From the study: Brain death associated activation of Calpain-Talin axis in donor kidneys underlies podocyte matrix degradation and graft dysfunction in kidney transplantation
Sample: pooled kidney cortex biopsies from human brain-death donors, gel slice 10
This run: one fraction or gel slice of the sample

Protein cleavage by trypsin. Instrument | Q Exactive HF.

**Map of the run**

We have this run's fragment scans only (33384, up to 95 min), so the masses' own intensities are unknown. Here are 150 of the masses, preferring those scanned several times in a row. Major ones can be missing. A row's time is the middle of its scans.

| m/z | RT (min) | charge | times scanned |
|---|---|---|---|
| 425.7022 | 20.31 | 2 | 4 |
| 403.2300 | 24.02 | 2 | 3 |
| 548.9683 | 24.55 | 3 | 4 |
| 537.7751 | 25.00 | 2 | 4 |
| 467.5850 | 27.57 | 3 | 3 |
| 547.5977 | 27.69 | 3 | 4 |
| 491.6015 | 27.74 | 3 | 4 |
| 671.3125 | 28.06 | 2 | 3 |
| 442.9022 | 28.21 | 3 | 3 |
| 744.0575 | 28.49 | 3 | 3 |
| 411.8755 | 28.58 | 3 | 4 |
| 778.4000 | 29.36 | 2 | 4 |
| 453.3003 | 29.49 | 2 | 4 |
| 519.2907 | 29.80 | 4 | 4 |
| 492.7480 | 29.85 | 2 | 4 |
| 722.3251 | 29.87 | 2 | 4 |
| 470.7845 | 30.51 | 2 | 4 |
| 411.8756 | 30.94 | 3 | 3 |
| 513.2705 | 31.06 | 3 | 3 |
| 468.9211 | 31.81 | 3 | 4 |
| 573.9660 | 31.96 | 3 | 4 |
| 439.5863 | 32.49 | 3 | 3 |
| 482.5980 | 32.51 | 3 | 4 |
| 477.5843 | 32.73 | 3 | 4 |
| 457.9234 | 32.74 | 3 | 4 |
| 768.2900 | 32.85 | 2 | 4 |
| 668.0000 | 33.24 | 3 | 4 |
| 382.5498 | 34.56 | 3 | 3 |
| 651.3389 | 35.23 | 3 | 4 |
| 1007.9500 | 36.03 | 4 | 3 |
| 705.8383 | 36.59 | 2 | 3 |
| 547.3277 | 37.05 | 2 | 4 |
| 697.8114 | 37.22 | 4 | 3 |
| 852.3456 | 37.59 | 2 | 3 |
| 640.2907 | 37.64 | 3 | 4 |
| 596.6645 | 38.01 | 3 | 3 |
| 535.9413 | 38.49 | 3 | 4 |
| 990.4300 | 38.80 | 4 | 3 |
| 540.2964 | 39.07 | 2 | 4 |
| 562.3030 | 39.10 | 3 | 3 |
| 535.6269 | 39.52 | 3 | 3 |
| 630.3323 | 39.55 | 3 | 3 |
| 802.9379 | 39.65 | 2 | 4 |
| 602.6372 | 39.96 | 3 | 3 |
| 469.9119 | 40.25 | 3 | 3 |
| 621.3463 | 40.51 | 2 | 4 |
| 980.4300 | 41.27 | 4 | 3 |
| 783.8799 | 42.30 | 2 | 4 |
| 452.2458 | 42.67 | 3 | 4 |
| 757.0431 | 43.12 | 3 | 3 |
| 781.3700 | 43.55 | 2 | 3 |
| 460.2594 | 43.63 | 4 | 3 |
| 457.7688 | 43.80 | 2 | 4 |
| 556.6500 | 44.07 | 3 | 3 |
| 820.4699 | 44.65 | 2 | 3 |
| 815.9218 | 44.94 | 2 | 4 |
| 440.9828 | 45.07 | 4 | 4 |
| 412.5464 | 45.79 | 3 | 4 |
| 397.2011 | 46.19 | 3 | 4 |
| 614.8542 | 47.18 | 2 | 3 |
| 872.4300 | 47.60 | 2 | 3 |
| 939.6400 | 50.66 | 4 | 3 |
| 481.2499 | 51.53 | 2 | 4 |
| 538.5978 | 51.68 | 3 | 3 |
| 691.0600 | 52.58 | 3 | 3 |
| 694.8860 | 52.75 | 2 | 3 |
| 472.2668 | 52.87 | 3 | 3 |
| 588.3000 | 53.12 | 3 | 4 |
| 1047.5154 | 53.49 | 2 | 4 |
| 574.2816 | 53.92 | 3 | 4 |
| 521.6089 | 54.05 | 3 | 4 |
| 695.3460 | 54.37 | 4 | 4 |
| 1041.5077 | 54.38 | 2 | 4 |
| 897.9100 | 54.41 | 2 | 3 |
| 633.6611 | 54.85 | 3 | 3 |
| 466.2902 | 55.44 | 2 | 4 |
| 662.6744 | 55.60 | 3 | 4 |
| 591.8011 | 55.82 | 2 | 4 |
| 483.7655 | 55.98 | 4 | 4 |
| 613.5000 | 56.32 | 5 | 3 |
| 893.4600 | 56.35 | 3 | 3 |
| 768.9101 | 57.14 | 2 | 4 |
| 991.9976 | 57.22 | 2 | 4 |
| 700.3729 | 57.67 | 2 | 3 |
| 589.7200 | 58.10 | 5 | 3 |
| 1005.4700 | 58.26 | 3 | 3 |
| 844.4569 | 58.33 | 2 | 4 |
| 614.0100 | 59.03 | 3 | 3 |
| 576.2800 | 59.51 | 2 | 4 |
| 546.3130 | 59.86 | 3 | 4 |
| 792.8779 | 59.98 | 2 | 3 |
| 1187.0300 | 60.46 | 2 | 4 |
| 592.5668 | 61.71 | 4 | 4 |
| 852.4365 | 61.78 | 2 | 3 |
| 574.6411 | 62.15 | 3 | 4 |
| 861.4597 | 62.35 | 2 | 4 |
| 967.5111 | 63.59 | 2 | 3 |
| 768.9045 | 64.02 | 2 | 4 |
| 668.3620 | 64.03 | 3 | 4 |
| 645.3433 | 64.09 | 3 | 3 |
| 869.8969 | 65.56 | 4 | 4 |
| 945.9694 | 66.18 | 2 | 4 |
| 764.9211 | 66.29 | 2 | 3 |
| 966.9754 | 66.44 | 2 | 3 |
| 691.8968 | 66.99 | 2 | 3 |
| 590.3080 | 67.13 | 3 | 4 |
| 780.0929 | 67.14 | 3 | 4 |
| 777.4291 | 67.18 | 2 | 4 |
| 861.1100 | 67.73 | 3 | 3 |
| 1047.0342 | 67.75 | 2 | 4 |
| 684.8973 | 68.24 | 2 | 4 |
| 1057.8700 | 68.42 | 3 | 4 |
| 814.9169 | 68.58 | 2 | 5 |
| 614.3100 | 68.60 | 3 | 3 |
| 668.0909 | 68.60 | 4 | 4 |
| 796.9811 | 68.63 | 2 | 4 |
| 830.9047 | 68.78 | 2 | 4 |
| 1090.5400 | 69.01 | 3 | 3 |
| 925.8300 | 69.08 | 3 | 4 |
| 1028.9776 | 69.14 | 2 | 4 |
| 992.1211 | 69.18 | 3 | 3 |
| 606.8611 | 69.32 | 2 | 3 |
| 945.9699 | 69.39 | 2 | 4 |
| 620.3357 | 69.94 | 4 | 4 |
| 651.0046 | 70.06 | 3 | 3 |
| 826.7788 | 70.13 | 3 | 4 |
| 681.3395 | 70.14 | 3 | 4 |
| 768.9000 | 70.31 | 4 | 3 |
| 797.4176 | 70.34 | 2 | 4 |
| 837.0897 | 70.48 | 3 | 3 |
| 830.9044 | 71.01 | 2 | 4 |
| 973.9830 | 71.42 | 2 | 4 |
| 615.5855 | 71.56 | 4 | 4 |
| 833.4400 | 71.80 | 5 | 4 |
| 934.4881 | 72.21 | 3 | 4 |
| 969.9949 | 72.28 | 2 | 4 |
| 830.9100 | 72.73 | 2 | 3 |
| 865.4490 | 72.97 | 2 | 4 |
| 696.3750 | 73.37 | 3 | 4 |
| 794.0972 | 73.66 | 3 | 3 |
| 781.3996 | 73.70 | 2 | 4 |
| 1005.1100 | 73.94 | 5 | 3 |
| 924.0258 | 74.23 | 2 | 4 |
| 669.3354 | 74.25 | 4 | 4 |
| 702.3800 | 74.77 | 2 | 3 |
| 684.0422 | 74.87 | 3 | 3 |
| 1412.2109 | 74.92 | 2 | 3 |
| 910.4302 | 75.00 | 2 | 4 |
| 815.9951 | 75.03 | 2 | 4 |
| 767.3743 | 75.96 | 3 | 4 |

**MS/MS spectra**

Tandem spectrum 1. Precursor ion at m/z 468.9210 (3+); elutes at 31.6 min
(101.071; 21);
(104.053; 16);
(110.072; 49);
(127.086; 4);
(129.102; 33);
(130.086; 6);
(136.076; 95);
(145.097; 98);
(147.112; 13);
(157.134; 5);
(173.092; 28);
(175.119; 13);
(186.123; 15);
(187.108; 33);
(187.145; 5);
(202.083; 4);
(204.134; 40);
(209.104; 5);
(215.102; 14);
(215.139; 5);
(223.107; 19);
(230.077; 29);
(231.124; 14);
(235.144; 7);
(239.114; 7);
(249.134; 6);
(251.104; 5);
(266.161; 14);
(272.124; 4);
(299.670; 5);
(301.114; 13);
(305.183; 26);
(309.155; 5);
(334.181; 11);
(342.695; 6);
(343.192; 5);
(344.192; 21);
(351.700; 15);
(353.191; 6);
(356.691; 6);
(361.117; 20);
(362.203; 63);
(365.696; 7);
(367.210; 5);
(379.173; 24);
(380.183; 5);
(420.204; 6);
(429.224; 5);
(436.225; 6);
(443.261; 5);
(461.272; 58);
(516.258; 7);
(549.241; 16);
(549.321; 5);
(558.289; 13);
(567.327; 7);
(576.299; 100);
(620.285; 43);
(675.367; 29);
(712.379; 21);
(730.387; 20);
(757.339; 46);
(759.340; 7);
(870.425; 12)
Call: KHTLSYVDVGTGK (99%)
Ion assignments:
- y1 +K, 147.11
- y2 +G, 204.13
- y3 +T, 305.18
- y4 +G, 362.20
- y5 +V, 461.27
- y6 +D, 576.30
- y7 +V, 675.37
- b2 +KH, 266.16
- b3 +T, 367.21
- b5 +LS, 567.33
- b6 +Y, 730.39
- b6 2+, 365.70
- y1-H2O, 129.10
- y1-NH3, 130.09
- y2-H2O, 186.12
- y2-NH3, 187.11
- y4-H2O, 344.19
- y4-NH3 2+, 173.09
- y5-H2O, 443.26
- y6-H2O, 558.29
- b2-NH3, 249.13
- b6-H2O, 712.38
- b6-H2O 2+, 356.69
- internal TL-CO, 187.15
- internal VD, 215.10
- internal TL, 215.14
- internal SY-CO, 223.11
- internal HT, 239.11
- internal SY, 251.10
- internal DVG, 272.12
- imm. H, 110.07
- imm. Y, 136.08
Probably co-isolated: TANDMIHAENMR (3+, m/z 468.21): y1 175.12, y3 420.20, y4 549.24, y5 620.29, y6 757.34, y7 870.43

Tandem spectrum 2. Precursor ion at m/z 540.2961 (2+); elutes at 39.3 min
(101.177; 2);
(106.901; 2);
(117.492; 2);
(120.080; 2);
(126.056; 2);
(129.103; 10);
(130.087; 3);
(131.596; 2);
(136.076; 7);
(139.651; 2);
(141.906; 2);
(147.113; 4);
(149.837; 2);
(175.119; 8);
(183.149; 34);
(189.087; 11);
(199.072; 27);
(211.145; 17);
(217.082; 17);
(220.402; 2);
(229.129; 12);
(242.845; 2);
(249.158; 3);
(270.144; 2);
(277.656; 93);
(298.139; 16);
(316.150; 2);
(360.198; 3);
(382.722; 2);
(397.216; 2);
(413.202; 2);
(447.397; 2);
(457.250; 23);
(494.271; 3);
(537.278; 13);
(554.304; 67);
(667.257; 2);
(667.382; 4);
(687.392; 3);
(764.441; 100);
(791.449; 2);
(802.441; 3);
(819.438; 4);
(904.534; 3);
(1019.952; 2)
Call: DTVPLPPGGAR (99%)
Ion assignments:
- y1 +R, 175.12
- y4 +GGA, 360.20
- y5 +P, 457.25
- y5 2+, 229.13
- y6 +P, 554.30
- y6 2+, 277.66
- y7 +L, 667.38
- y8 +P, 764.44
- y8 2+, 382.72
- b2 +DT, 217.08
- b3 +V, 316.15
- b4 +P, 413.20
- y6-NH3, 537.28
- b2-H2O, 199.07
- b3-H2O, 298.14
- a2, 189.09
- internal PL-CO, 183.15
- internal PL, 211.15

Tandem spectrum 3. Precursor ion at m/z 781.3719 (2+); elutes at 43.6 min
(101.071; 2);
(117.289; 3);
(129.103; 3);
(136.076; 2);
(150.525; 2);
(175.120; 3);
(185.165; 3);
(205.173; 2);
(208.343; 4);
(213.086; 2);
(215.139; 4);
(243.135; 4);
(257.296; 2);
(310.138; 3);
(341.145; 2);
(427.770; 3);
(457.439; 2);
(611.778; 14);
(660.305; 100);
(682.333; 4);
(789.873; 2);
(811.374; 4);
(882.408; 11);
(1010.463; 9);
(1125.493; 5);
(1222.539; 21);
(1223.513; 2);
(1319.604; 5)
Call: ELPPDQAEYC(cam)IAR (99%)
Ion assignments:
- y1 +R, 175.12
- y5, 682.33
- y6 +E, 811.37
- y7 +A, 882.41
- y8 +Q, 1010.46
- y9 +D, 1125.49
- y10 +P, 1222.54
- y10 2+, 611.78
- y11 +P, 1319.60
- y11 2+, 660.31
- b2 +EL, 243.14
- a2, 215.14
- internal PD, 213.09
- internal PPD, 310.14
- internal PDQ, 341.15
- imm. Q, 101.07
- imm. Y, 136.08

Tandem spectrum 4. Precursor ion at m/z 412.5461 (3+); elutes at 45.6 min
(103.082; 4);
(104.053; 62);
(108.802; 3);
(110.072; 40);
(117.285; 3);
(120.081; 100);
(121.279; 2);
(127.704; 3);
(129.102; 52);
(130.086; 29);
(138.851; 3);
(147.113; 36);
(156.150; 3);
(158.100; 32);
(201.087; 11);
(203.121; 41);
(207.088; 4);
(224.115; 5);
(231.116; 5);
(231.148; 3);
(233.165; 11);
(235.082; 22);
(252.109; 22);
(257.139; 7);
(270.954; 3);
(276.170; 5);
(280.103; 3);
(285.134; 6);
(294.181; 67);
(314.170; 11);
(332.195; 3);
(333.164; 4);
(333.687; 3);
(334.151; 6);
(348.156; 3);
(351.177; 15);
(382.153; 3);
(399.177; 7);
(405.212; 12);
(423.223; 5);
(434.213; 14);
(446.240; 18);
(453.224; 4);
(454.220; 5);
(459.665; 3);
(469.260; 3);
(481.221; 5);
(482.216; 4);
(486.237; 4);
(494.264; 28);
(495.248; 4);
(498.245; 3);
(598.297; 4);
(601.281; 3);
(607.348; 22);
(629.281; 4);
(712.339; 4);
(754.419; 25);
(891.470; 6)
Call: MVNHFIAEFK (99%)
Ion assignments:
- y1 +K, 147.11
- y2 +F, 294.18
- y3 +E, 423.22
- y4 +A, 494.26
- y5 +I, 607.35
- y6 +F, 754.42
- y7 +H, 891.47
- y7 2+, 446.24
- b2 +MV, 231.12
- b4 +NH, 482.22
- b5 +F, 629.28
- y1-H2O, 129.10
- y1-NH3, 130.09
- y2-H2O, 276.17
- y3-H2O, 405.21
- a2, 203.12
- a4, 454.22
- internal AE, 201.09
- internal NH-CO, 224.12
- internal NH, 252.11
- internal HF-CO, 257.14
- internal HF, 285.13
- internal IAE, 314.17
- internal FIA, 332.20
- internal AEF, 348.16
- internal VNH, 351.18
- internal NHF, 399.18
- internal VNHF, 498.25
- imm. M, 104.05
- imm. H, 110.07
- imm. F, 120.08

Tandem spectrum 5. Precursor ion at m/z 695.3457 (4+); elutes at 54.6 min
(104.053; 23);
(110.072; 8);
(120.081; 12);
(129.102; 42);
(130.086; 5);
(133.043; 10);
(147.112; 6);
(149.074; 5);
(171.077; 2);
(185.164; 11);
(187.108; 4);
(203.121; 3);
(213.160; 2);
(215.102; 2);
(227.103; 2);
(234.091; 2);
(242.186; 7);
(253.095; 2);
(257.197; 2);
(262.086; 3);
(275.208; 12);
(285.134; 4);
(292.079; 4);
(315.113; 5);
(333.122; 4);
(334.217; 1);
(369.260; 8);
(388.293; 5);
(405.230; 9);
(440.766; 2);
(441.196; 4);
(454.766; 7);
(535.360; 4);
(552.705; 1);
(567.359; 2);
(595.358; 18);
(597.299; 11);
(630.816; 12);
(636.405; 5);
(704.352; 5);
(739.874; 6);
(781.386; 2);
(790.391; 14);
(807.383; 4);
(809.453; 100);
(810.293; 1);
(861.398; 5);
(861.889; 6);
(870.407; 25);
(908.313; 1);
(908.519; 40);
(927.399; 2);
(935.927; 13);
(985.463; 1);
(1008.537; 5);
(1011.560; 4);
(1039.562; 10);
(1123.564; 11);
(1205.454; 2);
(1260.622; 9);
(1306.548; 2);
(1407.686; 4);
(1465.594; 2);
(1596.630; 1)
Call: LVRPEVDVMC(cam)TAFHDNEETFLKK (99%)
Ion assignments:
- y1 +K, 147.11
- y2 +K, 275.21
- y3 +L, 388.29
- y4 +F, 535.36
- y5 +T, 636.41
- y8 +NEE, 1008.54
- y9 +D, 1123.56
- y10 +H, 1260.62
- y10 2+, 630.82
- y11 +F, 1407.69
- y11 2+, 704.35
- y12 2+ +A, 739.87
- y13 2+ +T, 790.39
- y14 2+ +C(cam), 870.41
- y15 2+ +M, 935.93
- y16 2+ +V, 985.46
- b2 +LV, 213.16
- b3 +R, 369.26
- b5 +PE, 595.36
- b7 +VD, 809.45
- b7 2+, 405.23
- b8 +V, 908.52
- b8 2+, 454.77
- b9 +M, 1039.56
- y1-H2O, 129.10
- y1-NH3, 130.09
- y2-H2O, 257.20
- y13-H2O 2+, 781.39
- y14-H2O 2+, 861.40
- y14-NH3 2+, 861.89
- a2, 185.16
- a5, 567.36
- a9, 1011.56
- internal VD-CO, 187.11
- internal VD, 215.10
- internal PE, 227.10
- internal C(cam)T-CO, 234.09
- internal LK, 242.19
- internal HD, 253.10
- internal C(cam)T, 262.09
- internal FH, 285.13
- internal MC(cam), 292.08
- internal C(cam)TA-H2O, 315.11
- internal C(cam)TA, 333.12
- internal PEVD, 441.20
- imm. M, 104.05
- imm. H, 110.07
- imm. F, 120.08
- imm. C(cam), 133.04

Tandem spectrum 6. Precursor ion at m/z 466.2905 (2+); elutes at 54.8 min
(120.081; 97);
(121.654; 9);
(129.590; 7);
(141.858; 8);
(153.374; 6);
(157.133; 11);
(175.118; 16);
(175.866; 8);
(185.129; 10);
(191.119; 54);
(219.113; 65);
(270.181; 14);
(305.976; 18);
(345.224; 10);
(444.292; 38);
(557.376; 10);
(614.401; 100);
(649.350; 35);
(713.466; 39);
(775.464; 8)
Call: FAVGIVIGR (99%)
Ion assignments:
- y1 +R, 175.12
- y3 +IG, 345.22
- y4 +V, 444.29
- y5 +I, 557.38
- y6 +G, 614.40
- y7 +V, 713.47
- b2 +FA, 219.11
- a2, 191.12
- internal VGI, 270.18
- imm. F, 120.08

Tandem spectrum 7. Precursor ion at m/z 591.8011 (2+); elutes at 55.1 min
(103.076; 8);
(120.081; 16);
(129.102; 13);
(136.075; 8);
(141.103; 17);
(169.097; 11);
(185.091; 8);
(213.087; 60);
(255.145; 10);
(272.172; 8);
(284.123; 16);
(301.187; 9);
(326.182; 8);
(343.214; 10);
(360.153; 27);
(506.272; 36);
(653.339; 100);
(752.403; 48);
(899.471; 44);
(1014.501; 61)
Call: APDFVFYAPR (99%)
Ion assignments:
- y2 +PR, 272.17
- y3 +A, 343.21
- y4 +Y, 506.27
- y5 +F, 653.34
- y6 +V, 752.40
- y7 +F, 899.47
- y8 +D, 1014.50
- b2 +AP, 169.10
- b3 +D, 284.12
- y2-NH3, 255.15
- y3-NH3, 326.18
- a2, 141.10
- internal PD-CO, 185.09
- internal PD, 213.09
- internal PDF, 360.15
- imm. F, 120.08
- imm. Y, 136.08

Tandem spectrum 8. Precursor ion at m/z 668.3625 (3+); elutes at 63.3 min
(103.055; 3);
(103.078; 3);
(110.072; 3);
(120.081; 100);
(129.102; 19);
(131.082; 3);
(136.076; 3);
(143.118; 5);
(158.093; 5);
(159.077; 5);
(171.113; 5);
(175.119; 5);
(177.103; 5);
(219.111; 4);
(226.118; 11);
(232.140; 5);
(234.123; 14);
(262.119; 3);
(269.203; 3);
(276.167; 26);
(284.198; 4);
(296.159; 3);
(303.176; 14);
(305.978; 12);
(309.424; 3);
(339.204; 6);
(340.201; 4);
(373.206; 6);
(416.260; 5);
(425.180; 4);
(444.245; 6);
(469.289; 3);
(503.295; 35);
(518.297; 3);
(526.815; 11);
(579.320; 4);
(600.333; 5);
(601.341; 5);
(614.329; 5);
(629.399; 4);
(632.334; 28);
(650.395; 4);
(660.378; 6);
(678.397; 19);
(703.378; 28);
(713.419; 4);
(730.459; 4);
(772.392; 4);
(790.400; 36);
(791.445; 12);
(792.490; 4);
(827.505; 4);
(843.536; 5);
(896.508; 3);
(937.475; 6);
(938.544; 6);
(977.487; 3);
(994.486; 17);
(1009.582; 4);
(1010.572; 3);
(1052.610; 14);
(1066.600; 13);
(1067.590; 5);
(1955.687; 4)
Call: IGAVHTVIFAGFSAESLAGR (99%)
Ion assignments:
- y1 +R, 175.12
- y2 +G, 232.14
- y3 +A, 303.18
- y4 +L, 416.26
- y5 +S, 503.30
- y6 +E, 632.33
- y7 +A, 703.38
- y8 +S, 790.40
- y9 +F, 937.48
- y10 +G, 994.49
- b2 +IG, 171.11
- b6, 579.32
- b7 +V, 678.40
- b9 +IF, 938.54
- b10 +A, 1009.58
- b11 +G, 1066.60
- y1-NH3, 158.09
- y6-H2O, 614.33
- y8-H2O, 772.39
- b7-H2O, 660.38
- a2, 143.12
- a7, 650.40
- internal SA-CO, 131.08
- internal SA, 159.08
- internal FA, 219.11
- imm. H, 110.07
- imm. F, 120.08
Probably co-isolated: GLIPQLIGVAPEK (2+, m/z 667.91): b3 284.20, y3 373.21, y4 444.25, y6 600.33, y7 713.42

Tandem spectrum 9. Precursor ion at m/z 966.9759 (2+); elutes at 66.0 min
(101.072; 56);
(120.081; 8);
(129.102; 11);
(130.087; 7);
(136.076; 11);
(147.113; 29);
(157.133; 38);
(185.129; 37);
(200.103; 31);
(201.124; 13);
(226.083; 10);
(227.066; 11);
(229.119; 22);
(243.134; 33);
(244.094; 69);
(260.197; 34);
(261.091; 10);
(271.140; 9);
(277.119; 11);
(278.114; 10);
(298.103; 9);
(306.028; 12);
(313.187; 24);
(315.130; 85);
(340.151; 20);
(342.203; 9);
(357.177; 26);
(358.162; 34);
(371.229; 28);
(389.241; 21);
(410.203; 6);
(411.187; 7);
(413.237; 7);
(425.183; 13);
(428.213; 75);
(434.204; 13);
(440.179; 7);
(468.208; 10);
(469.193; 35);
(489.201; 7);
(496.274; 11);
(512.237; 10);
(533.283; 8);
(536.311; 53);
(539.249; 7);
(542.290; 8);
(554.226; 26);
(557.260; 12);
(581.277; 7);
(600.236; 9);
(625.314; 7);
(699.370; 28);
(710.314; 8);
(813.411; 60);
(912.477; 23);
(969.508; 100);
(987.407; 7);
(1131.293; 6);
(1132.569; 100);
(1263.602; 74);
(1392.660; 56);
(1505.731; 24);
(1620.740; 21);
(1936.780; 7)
Call: IAQDLEMYGVNYFEIK (99%)
Ion assignments:
- y1 +K, 147.11
- y2 +I, 260.20
- y3 +E, 389.24
- y4 +F, 536.31
- y5 +Y, 699.37
- y6 +N, 813.41
- y7 +V, 912.48
- y8 +G, 969.51
- y9 +Y, 1132.57
- y10 +M, 1263.60
- y11 +E, 1392.66
- y12 +L, 1505.73
- y13 +D, 1620.74
- b2 +IA, 185.13
- b3 +Q, 313.19
- b4 +D, 428.21
- y1-H2O, 129.10
- y1-NH3, 130.09
- y3-H2O, 371.23
- b4-H2O, 410.20
- b4-NH3, 411.19
- a2, 157.13
- internal AQ, 200.10
- internal DL-CO, 201.12
- internal DL, 229.12
- internal LE, 243.13
- internal QD, 244.09
- internal EM, 261.09
- internal GVN, 271.14
- internal FE, 277.12
- internal NY, 278.11
- internal AQD, 315.13
- internal DLE-H2O, 340.15
- internal QDL, 357.18
- internal DLE, 358.16
- internal NYF, 425.18
- internal YGVN, 434.20
- internal YFE, 440.18
- internal DLEM, 489.20
- internal NYFE, 554.23
- imm. Q, 101.07
- imm. F, 120.08
- imm. Y, 136.08

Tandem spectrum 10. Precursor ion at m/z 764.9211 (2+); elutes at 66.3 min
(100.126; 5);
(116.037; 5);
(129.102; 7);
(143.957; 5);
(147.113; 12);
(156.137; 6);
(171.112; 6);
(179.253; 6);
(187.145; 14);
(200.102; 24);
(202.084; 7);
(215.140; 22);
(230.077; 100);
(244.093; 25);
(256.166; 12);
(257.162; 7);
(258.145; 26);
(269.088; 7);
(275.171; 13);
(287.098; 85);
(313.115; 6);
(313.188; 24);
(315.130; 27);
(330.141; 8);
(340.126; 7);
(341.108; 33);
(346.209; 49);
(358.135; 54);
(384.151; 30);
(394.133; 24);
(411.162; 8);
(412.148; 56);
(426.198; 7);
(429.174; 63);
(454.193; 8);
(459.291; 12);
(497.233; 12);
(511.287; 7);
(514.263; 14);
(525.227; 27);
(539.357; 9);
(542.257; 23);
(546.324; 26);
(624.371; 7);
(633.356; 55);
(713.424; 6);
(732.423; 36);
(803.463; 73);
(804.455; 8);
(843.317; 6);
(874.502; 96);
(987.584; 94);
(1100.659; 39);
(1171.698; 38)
Call: NDGAAILAAVSSIAQK (99%)
Ion assignments:
- y1 +K, 147.11
- y2 +Q, 275.17
- y3 +A, 346.21
- y4 +I, 459.29
- y5 +S, 546.32
- y6 +S, 633.36
- y7 +V, 732.42
- y8 +A, 803.46
- y9 +A, 874.50
- y10 +L, 987.58
- y11 +I, 1100.66
- y12 +A, 1171.70
- b2 +ND, 230.08
- b3 +G, 287.10
- b4 +A, 358.14
- b5 +A, 429.17
- b6 +I, 542.26
- y1-H2O, 129.10
- y2-H2O, 257.16
- y2-NH3, 258.15
- b3-H2O, 269.09
- b4-H2O, 340.13
- b4-NH3, 341.11
- b5-H2O, 411.16
- b5-NH3, 412.15
- b6-NH3, 525.23
- a2, 202.08
- a4, 330.14
- a6, 514.26
- internal AV, 171.11
- internal AQ, 200.10
- internal DGA, 244.09
- internal AAI, 256.17
- internal IAQ, 313.19
- internal DGAA, 315.13

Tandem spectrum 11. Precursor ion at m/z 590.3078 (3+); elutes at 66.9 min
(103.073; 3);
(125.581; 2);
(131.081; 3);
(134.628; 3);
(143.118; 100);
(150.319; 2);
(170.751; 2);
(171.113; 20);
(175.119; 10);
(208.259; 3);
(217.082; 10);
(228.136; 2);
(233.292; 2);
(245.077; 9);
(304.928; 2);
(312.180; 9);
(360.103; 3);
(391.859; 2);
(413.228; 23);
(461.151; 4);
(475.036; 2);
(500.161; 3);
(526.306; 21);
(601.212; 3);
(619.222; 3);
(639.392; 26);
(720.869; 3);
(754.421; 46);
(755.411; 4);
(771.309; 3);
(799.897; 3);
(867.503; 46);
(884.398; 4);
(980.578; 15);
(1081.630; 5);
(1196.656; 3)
Call: GLGTDEDTIIDIITHR (99%)
Ion assignments:
- y1 +R, 175.12
- y2 +H, 312.18
- y3 +T, 413.23
- y4 +I, 526.31
- y5 +I, 639.39
- y6 +D, 754.42
- y7 +I, 867.50
- y8 +I, 980.58
- y9 +T, 1081.63
- y10 +D, 1196.66
- y12 2+ +DE, 720.87
- y14 2+ +GT, 799.90
- b2 +GL, 171.11
- b3 +G, 228.14
- b8-H2O, 771.31
- b9-H2O, 884.40
- a2, 143.12
- internal TD, 217.08
- internal DE, 245.08
- internal DED, 360.10
- internal TDED, 461.15

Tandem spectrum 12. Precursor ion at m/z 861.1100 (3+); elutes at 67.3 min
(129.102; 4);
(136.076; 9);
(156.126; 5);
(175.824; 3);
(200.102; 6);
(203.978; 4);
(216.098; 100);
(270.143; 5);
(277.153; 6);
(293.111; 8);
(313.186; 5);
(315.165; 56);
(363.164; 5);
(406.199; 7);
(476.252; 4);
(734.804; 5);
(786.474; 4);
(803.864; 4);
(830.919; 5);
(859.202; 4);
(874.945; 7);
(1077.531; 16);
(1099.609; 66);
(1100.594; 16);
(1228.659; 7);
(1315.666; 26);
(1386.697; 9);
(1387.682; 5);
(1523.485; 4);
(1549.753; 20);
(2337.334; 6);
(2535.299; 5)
Call: TNVLYELAQYASEPSEQELLRK (90%)
Ion assignments:
- y6, 786.47
- y9 +PSE, 1099.61
- y10 +E, 1228.66
- y11 +S, 1315.67
- y12 +A, 1386.70
- y15 2+ +AQY, 874.95
- y18 2+ +YEL, 1077.53
- b2 +TN, 216.10
- b3 +V, 315.17
- y1-H2O, 129.10
- y14-NH3 2+, 830.92
- internal AQ, 200.10
- internal LY, 277.15
- internal YE, 293.11
- internal LAQ, 313.19
- internal AQY, 363.16
- internal LYE, 406.20
- internal LAQY, 476.25
- imm. Y, 136.08

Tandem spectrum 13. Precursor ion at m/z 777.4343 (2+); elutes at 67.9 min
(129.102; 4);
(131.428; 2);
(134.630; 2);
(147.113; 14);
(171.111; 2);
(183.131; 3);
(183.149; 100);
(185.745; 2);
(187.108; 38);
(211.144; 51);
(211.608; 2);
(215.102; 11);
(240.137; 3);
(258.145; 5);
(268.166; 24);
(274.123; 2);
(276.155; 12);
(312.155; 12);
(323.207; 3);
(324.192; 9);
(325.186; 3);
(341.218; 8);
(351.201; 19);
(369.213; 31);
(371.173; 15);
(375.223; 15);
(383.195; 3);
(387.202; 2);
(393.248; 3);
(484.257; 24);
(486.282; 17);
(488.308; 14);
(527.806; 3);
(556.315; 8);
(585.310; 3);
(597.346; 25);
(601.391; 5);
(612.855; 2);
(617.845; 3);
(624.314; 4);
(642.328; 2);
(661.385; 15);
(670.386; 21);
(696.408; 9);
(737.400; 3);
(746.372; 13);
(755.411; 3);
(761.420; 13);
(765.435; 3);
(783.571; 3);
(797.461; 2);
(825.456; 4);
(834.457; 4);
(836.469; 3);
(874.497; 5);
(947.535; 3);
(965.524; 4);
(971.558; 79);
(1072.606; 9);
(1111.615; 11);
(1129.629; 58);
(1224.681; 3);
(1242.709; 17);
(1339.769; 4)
Call: DVPLGTPLC(cam)IIVEK (99%)
Ion assignments:
- y1 +K, 147.11
- y2 +E, 276.16
- y3 +V, 375.22
- y4 +I, 488.31
- y5 +I, 601.39
- y6 +C(cam), 761.42
- y7 +L, 874.50
- y8 +P, 971.56
- y8 2+, 486.28
- y9 +T, 1072.61
- y10 +G, 1129.63
- y11 +L, 1242.71
- y12 +P, 1339.77
- y12 2+, 670.39
- b2 +DV, 215.10
- b3 +P, 312.16
- y1-H2O, 129.10
- y2-H2O, 258.15
- y9-H2O 2+, 527.81
- y10-H2O, 1111.62
- y10-H2O 2+, 556.32
- y11-H2O 2+, 612.86
- y12-H2O 2+, 661.39
- a2, 187.11
- internal LG, 171.11
- internal PL-CO, 183.15
- internal PL, 211.14
- internal PLG, 268.17
- internal LC(cam), 274.12
- internal PLGT, 369.21
- internal PLC(cam), 371.17
- internal PLC(cam)I, 484.26
- internal PLC(cam)II, 597.35
- internal PLC(cam)IIV, 696.41

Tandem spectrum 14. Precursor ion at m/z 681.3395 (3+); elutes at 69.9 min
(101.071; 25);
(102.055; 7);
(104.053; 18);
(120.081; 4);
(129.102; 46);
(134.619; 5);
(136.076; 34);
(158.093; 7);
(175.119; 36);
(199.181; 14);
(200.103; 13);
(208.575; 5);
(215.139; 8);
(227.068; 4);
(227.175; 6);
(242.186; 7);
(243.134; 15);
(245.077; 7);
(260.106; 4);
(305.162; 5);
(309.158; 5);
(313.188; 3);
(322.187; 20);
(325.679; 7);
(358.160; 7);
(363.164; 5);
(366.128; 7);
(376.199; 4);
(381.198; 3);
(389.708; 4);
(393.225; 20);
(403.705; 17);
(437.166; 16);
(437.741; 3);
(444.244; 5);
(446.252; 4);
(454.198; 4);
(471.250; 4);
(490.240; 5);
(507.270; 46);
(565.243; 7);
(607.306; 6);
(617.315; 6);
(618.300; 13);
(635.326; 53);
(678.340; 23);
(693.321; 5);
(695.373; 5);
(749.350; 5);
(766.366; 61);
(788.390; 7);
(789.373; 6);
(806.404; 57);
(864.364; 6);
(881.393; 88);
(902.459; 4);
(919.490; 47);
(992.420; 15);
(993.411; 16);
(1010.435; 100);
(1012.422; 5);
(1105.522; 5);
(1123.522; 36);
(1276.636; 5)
Call: IKSDYAQLLEDMQNAFR (95%)
Ion assignments:
- y1 +R, 175.12
- y2 +F, 322.19
- y3 +A, 393.23
- y4 +N, 507.27
- y5 +Q, 635.33
- y6 +M, 766.37
- y7 +D, 881.39
- y8 +E, 1010.44
- y9 +L, 1123.52
- b2 +IK, 242.19
- b4 +SD, 444.24
- b5 +Y, 607.31
- b6 +A, 678.34
- b7 +Q, 806.40
- b7 2+, 403.71
- b8 +L, 919.49
- b11 +LED, 1276.64
- y1-NH3, 158.09
- y2-NH3, 305.16
- y3-NH3, 376.20
- y4-NH3, 490.24
- y5-NH3, 618.30
- y7-NH3, 864.36
- y8-H2O, 992.42
- y8-NH3, 993.41
- b7-H2O, 788.39
- b7-NH3, 789.37
- b8-NH3, 902.46
- internal LL-CO, 199.18
- internal AQ, 200.10
- internal LE-CO, 215.14
- internal ED-H2O, 227.07
- internal LL, 227.18
- internal LE, 243.13
- internal ED, 245.08
- internal MQ, 260.11
- internal AQL, 313.19
- internal LED, 358.16
- internal YAQ, 363.16
- internal SDY, 366.13
- internal SDYA, 437.17
- imm. Q, 101.07
- imm. E, 102.06
- imm. M, 104.05
- imm. F, 120.08
- imm. Y, 136.08

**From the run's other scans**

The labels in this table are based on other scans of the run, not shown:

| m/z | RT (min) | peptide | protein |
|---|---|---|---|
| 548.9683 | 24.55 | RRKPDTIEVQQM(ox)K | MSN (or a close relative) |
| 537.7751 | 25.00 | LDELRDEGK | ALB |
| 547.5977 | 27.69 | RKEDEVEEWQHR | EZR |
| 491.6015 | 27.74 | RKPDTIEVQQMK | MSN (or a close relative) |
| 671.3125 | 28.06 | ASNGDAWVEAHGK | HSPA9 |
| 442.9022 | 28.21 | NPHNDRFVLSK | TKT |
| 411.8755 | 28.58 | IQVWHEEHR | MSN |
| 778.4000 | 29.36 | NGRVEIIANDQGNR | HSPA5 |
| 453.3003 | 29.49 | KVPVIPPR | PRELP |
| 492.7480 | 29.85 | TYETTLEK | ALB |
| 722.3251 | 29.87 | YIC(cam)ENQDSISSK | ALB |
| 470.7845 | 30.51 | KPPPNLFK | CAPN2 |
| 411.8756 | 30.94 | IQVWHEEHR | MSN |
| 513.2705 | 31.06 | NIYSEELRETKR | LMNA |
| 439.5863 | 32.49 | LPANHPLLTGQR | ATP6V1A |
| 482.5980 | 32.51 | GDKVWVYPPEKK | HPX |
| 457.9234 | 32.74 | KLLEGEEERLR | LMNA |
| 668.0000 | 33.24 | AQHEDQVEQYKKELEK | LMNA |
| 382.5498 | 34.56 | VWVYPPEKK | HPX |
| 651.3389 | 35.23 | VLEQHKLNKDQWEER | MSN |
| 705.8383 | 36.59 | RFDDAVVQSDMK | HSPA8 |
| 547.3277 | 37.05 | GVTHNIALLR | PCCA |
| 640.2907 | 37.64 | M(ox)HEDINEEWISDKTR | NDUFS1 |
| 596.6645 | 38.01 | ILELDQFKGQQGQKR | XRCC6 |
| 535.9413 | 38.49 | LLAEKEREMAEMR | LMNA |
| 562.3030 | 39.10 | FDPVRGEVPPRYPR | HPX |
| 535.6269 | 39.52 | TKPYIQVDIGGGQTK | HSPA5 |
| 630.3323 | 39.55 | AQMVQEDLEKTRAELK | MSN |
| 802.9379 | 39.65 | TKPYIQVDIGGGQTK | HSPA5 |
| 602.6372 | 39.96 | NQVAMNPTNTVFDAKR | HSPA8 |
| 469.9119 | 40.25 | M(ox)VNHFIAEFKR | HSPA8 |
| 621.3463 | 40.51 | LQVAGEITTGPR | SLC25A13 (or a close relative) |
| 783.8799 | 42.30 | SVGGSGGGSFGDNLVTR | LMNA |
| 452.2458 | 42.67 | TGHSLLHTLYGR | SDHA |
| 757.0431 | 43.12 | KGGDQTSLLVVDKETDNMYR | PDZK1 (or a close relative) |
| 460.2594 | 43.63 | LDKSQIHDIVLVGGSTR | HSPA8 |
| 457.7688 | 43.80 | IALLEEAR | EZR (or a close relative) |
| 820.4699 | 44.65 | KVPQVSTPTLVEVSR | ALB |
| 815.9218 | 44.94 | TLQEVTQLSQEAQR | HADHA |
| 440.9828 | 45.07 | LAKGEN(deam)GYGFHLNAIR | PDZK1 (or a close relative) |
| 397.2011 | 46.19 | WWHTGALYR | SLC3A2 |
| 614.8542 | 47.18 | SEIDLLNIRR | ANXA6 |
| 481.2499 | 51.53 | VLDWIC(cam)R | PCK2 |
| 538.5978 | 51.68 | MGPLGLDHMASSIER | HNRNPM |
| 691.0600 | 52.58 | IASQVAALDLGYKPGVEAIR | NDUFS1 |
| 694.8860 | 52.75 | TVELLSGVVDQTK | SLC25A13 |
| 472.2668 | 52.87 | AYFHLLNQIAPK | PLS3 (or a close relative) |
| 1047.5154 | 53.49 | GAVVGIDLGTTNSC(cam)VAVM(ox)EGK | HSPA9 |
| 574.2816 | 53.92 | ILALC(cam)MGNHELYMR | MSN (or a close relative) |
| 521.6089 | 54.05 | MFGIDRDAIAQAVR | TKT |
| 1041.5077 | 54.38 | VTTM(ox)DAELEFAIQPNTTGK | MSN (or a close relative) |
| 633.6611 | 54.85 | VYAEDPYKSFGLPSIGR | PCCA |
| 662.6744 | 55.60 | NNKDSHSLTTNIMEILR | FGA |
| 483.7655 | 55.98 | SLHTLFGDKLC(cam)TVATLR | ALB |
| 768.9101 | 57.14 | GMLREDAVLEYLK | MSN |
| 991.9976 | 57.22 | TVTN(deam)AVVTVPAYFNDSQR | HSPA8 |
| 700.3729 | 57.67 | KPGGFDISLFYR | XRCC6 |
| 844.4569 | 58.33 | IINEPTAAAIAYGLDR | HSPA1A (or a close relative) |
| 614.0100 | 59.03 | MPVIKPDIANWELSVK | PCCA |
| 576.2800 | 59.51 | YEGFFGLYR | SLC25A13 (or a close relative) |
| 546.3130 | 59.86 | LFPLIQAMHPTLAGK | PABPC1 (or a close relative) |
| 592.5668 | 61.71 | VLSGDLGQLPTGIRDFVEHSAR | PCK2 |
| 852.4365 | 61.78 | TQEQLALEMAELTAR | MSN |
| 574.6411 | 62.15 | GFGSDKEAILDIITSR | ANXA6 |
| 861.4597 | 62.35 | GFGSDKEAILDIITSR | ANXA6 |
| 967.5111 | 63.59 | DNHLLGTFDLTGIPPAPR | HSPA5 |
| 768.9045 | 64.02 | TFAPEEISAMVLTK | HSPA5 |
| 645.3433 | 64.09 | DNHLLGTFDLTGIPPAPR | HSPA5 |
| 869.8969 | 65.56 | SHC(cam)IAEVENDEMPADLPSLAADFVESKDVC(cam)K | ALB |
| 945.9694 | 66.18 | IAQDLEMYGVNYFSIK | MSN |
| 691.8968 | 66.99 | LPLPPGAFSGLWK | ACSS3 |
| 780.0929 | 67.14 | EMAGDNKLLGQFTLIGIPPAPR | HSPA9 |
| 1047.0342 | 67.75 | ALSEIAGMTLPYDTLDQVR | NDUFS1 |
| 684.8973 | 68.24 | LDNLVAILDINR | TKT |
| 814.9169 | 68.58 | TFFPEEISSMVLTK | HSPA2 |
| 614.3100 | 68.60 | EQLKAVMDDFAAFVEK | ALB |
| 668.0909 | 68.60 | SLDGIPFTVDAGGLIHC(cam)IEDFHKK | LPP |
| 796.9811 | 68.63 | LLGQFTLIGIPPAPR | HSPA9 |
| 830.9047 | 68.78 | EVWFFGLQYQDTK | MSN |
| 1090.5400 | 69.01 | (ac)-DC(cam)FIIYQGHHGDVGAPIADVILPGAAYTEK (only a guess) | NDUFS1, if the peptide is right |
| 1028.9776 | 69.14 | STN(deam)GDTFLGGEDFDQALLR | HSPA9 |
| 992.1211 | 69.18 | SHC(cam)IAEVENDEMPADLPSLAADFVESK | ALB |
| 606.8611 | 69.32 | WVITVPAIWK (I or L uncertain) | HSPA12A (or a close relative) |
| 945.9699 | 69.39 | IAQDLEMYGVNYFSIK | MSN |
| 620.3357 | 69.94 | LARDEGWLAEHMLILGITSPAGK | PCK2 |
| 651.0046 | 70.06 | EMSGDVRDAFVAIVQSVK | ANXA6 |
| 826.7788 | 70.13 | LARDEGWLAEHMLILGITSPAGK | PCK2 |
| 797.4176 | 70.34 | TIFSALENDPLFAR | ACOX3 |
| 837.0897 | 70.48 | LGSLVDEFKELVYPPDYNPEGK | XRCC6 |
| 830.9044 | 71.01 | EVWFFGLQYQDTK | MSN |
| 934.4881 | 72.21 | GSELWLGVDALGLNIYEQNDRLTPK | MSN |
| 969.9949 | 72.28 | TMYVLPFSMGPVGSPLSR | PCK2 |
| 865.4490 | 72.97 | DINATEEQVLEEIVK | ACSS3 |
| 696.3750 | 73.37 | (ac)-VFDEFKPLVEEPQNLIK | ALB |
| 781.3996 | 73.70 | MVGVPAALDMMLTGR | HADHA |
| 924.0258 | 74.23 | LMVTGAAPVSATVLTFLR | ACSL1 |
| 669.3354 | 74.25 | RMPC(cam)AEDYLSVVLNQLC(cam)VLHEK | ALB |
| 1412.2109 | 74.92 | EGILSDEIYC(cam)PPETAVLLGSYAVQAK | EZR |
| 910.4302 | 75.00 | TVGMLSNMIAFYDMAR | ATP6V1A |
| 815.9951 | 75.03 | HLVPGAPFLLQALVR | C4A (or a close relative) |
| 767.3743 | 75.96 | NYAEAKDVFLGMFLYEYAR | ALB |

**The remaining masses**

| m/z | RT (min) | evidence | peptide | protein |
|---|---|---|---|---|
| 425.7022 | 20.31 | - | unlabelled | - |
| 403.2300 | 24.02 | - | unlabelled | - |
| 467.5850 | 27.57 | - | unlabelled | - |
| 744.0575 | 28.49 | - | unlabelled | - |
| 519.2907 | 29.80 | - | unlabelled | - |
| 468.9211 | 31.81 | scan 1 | KHTLSYVDVGTGK | SDHA |
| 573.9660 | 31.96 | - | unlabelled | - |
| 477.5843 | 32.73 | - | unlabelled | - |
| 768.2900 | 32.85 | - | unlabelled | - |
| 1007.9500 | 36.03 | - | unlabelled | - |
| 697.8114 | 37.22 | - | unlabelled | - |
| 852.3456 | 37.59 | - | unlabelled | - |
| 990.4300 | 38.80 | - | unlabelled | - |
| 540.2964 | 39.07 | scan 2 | DTVPLPPGGAR | PCK2 |
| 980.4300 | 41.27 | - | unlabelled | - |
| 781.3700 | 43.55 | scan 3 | ELPPDQAEYC(cam)IAR | ACTN4 (or a close relative) |
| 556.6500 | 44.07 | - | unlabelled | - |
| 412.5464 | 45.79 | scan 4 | MVNHFIAEFK | HSPA8 |
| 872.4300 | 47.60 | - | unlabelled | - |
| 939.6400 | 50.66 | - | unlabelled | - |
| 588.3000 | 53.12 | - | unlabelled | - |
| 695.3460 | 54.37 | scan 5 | LVRPEVDVMC(cam)TAFHDNEETFLKK | ALB |
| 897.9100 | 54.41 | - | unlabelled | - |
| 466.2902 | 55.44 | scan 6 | FAVGIVIGR | FUBP1 (or a close relative) |
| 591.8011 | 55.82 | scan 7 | APDFVFYAPR | MSN (or a close relative) |
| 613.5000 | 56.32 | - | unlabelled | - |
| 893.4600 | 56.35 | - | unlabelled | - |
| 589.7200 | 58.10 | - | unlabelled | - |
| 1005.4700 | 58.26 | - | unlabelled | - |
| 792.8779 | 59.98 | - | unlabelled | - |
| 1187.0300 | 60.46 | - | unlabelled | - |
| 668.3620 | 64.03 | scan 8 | IGAVHTVIFAGFSAESLAGR | ACSS1 |
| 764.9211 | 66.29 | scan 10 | NDGAAILAAVSSIAQK | NDUFS1 |
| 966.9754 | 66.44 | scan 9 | IAQDLEMYGVNYFEIK | RDX |
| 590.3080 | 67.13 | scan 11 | GLGTDEDTIIDIITHR | ANXA6 |
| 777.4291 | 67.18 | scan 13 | DVPLGTPLC(cam)IIVEK | DLAT |
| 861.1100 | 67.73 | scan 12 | TNVLYELAQYASEPSEQELLRK | POR |
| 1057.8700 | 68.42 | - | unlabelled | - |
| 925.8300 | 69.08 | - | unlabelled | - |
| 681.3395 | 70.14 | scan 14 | IKSDYAQLLEDMQNAFR | ATP6V1A |
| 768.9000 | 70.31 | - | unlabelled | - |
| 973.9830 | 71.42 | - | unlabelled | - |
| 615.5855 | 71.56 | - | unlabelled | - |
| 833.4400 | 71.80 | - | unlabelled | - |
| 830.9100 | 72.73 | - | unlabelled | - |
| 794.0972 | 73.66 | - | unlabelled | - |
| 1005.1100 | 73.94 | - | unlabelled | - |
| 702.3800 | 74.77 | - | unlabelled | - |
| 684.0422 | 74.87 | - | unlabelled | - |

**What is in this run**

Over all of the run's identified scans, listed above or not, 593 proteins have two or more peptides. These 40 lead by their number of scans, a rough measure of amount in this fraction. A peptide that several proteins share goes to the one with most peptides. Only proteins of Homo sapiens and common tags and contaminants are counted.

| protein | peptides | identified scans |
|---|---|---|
| Albumin (ALB, P02768) | 77 | 350 |
| Moesin (MSN, P26038) | 85 | 283 |
| Endoplasmic reticulum chaperone BiP (HSPA5, P11021) | 63 | 203 |
| Heat shock cognate 71 kDa protein (HSPA8, P11142) | 61 | 198 |
| Stress-70 protein, mitochondrial (HSPA9, P38646) | 68 | 172 |
| Trifunctional enzyme subunit alpha, mitochondrial (HADHA, P40939) | 65 | 166 |
| Prelamin-A/C (LMNA, P02545) | 79 | 158 |
| Annexin A6 (ANXA6, P08133) | 67 | 157 |
| Propionyl-CoA carboxylase alpha chain, mitochondrial (PCCA, P05165) | 63 | 145 |
| Phosphoenolpyruvate carboxykinase [GTP], mitochondrial (PCK2, Q16822) | 50 | 129 |
| Long-chain-fatty-acid--CoA ligase 1 (ACSL1, P33121) | 49 | 128 |
| Heat shock 70 kDa protein 1A (HSPA1A, P0DMV8) | 46 | 125 |
| Ezrin (EZR, P15311) | 53 | 124 |
| V-type proton ATPase catalytic subunit A (ATP6V1A, P38606) | 43 | 119 |
| Transketolase (TKT, P29401) | 44 | 107 |
| NADH-ubiquinone oxidoreductase 75 kDa subunit, mitochondrial (NDUFS1, P28331) | 47 | 106 |
| Caldesmon (CALD1, Q05682) | 50 | 78 |
| X-ray repair cross-complementing protein 6 (XRCC6, P12956) | 42 | 78 |
| Heterogeneous nuclear ribonucleoprotein M (HNRNPM, P52272) | 43 | 74 |
| Fibrinogen alpha chain (FGA, P02671) | 41 | 73 |
| Electrogenic aspartate/glutamate antiporter SLC25A13, mitochondrial (SLC25A13, Q9UJS0) | 40 | 69 |
| Succinate dehydrogenase [ubiquinone] flavoprotein subunit, mitochondrial (SDHA, P31040) | 32 | 69 |
| Na(+)/H(+) exchange regulatory cofactor NHE-RF3 (PDZK1, Q5T2W1) | 38 | 68 |
| Protein disulfide-isomerase A4 (PDIA4, P13667) | 47 | 64 |
| Heat shock protein 75 kDa, mitochondrial (TRAP1, Q12931) | 43 | 63 |
| Lamin-B2 (LMNB2, Q03252) | 42 | 62 |
| Calpain-2 catalytic subunit (CAPN2, P17655) | 35 | 57 |
| Radixin (RDX, P35241) | 40 | 53 |
| Src substrate cortactin (CTTN, Q14247) | 39 | 53 |
| Polyadenylate-binding protein 1 (PABPC1, P11940) | 35 | 52 |
| Acyl-CoA synthetase short-chain family member 3, mitochondrial (ACSS3, Q9H6R3) | 31 | 50 |
| NADPH--cytochrome P450 reductase (POR, P16435) | 36 | 48 |
| Heat shock-related 70 kDa protein 2 (HSPA2, P54652) | 27 | 48 |
| Methylcrotonoyl-CoA carboxylase subunit alpha, mitochondrial (MCCC1, Q96RQ3) | 29 | 46 |
| Plastin-3 (PLS3, P13797) | 32 | 44 |
| Dolichyl-diphosphooligosaccharide--protein glycosyltransferase subunit 1 (RPN1, P04843) | 32 | 44 |
| Peroxisomal bifunctional enzyme (EHHADH, Q08426) | 36 | 42 |
| Sorting nexin-2 (SNX2, O60749) | 27 | 42 |
| Arginine--tRNA ligase, cytoplasmic (RARS1, P54136) | 35 | 41 |
| PDZ and LIM domain protein 5 (PDLIM5, Q96HC4) | 27 | 41 |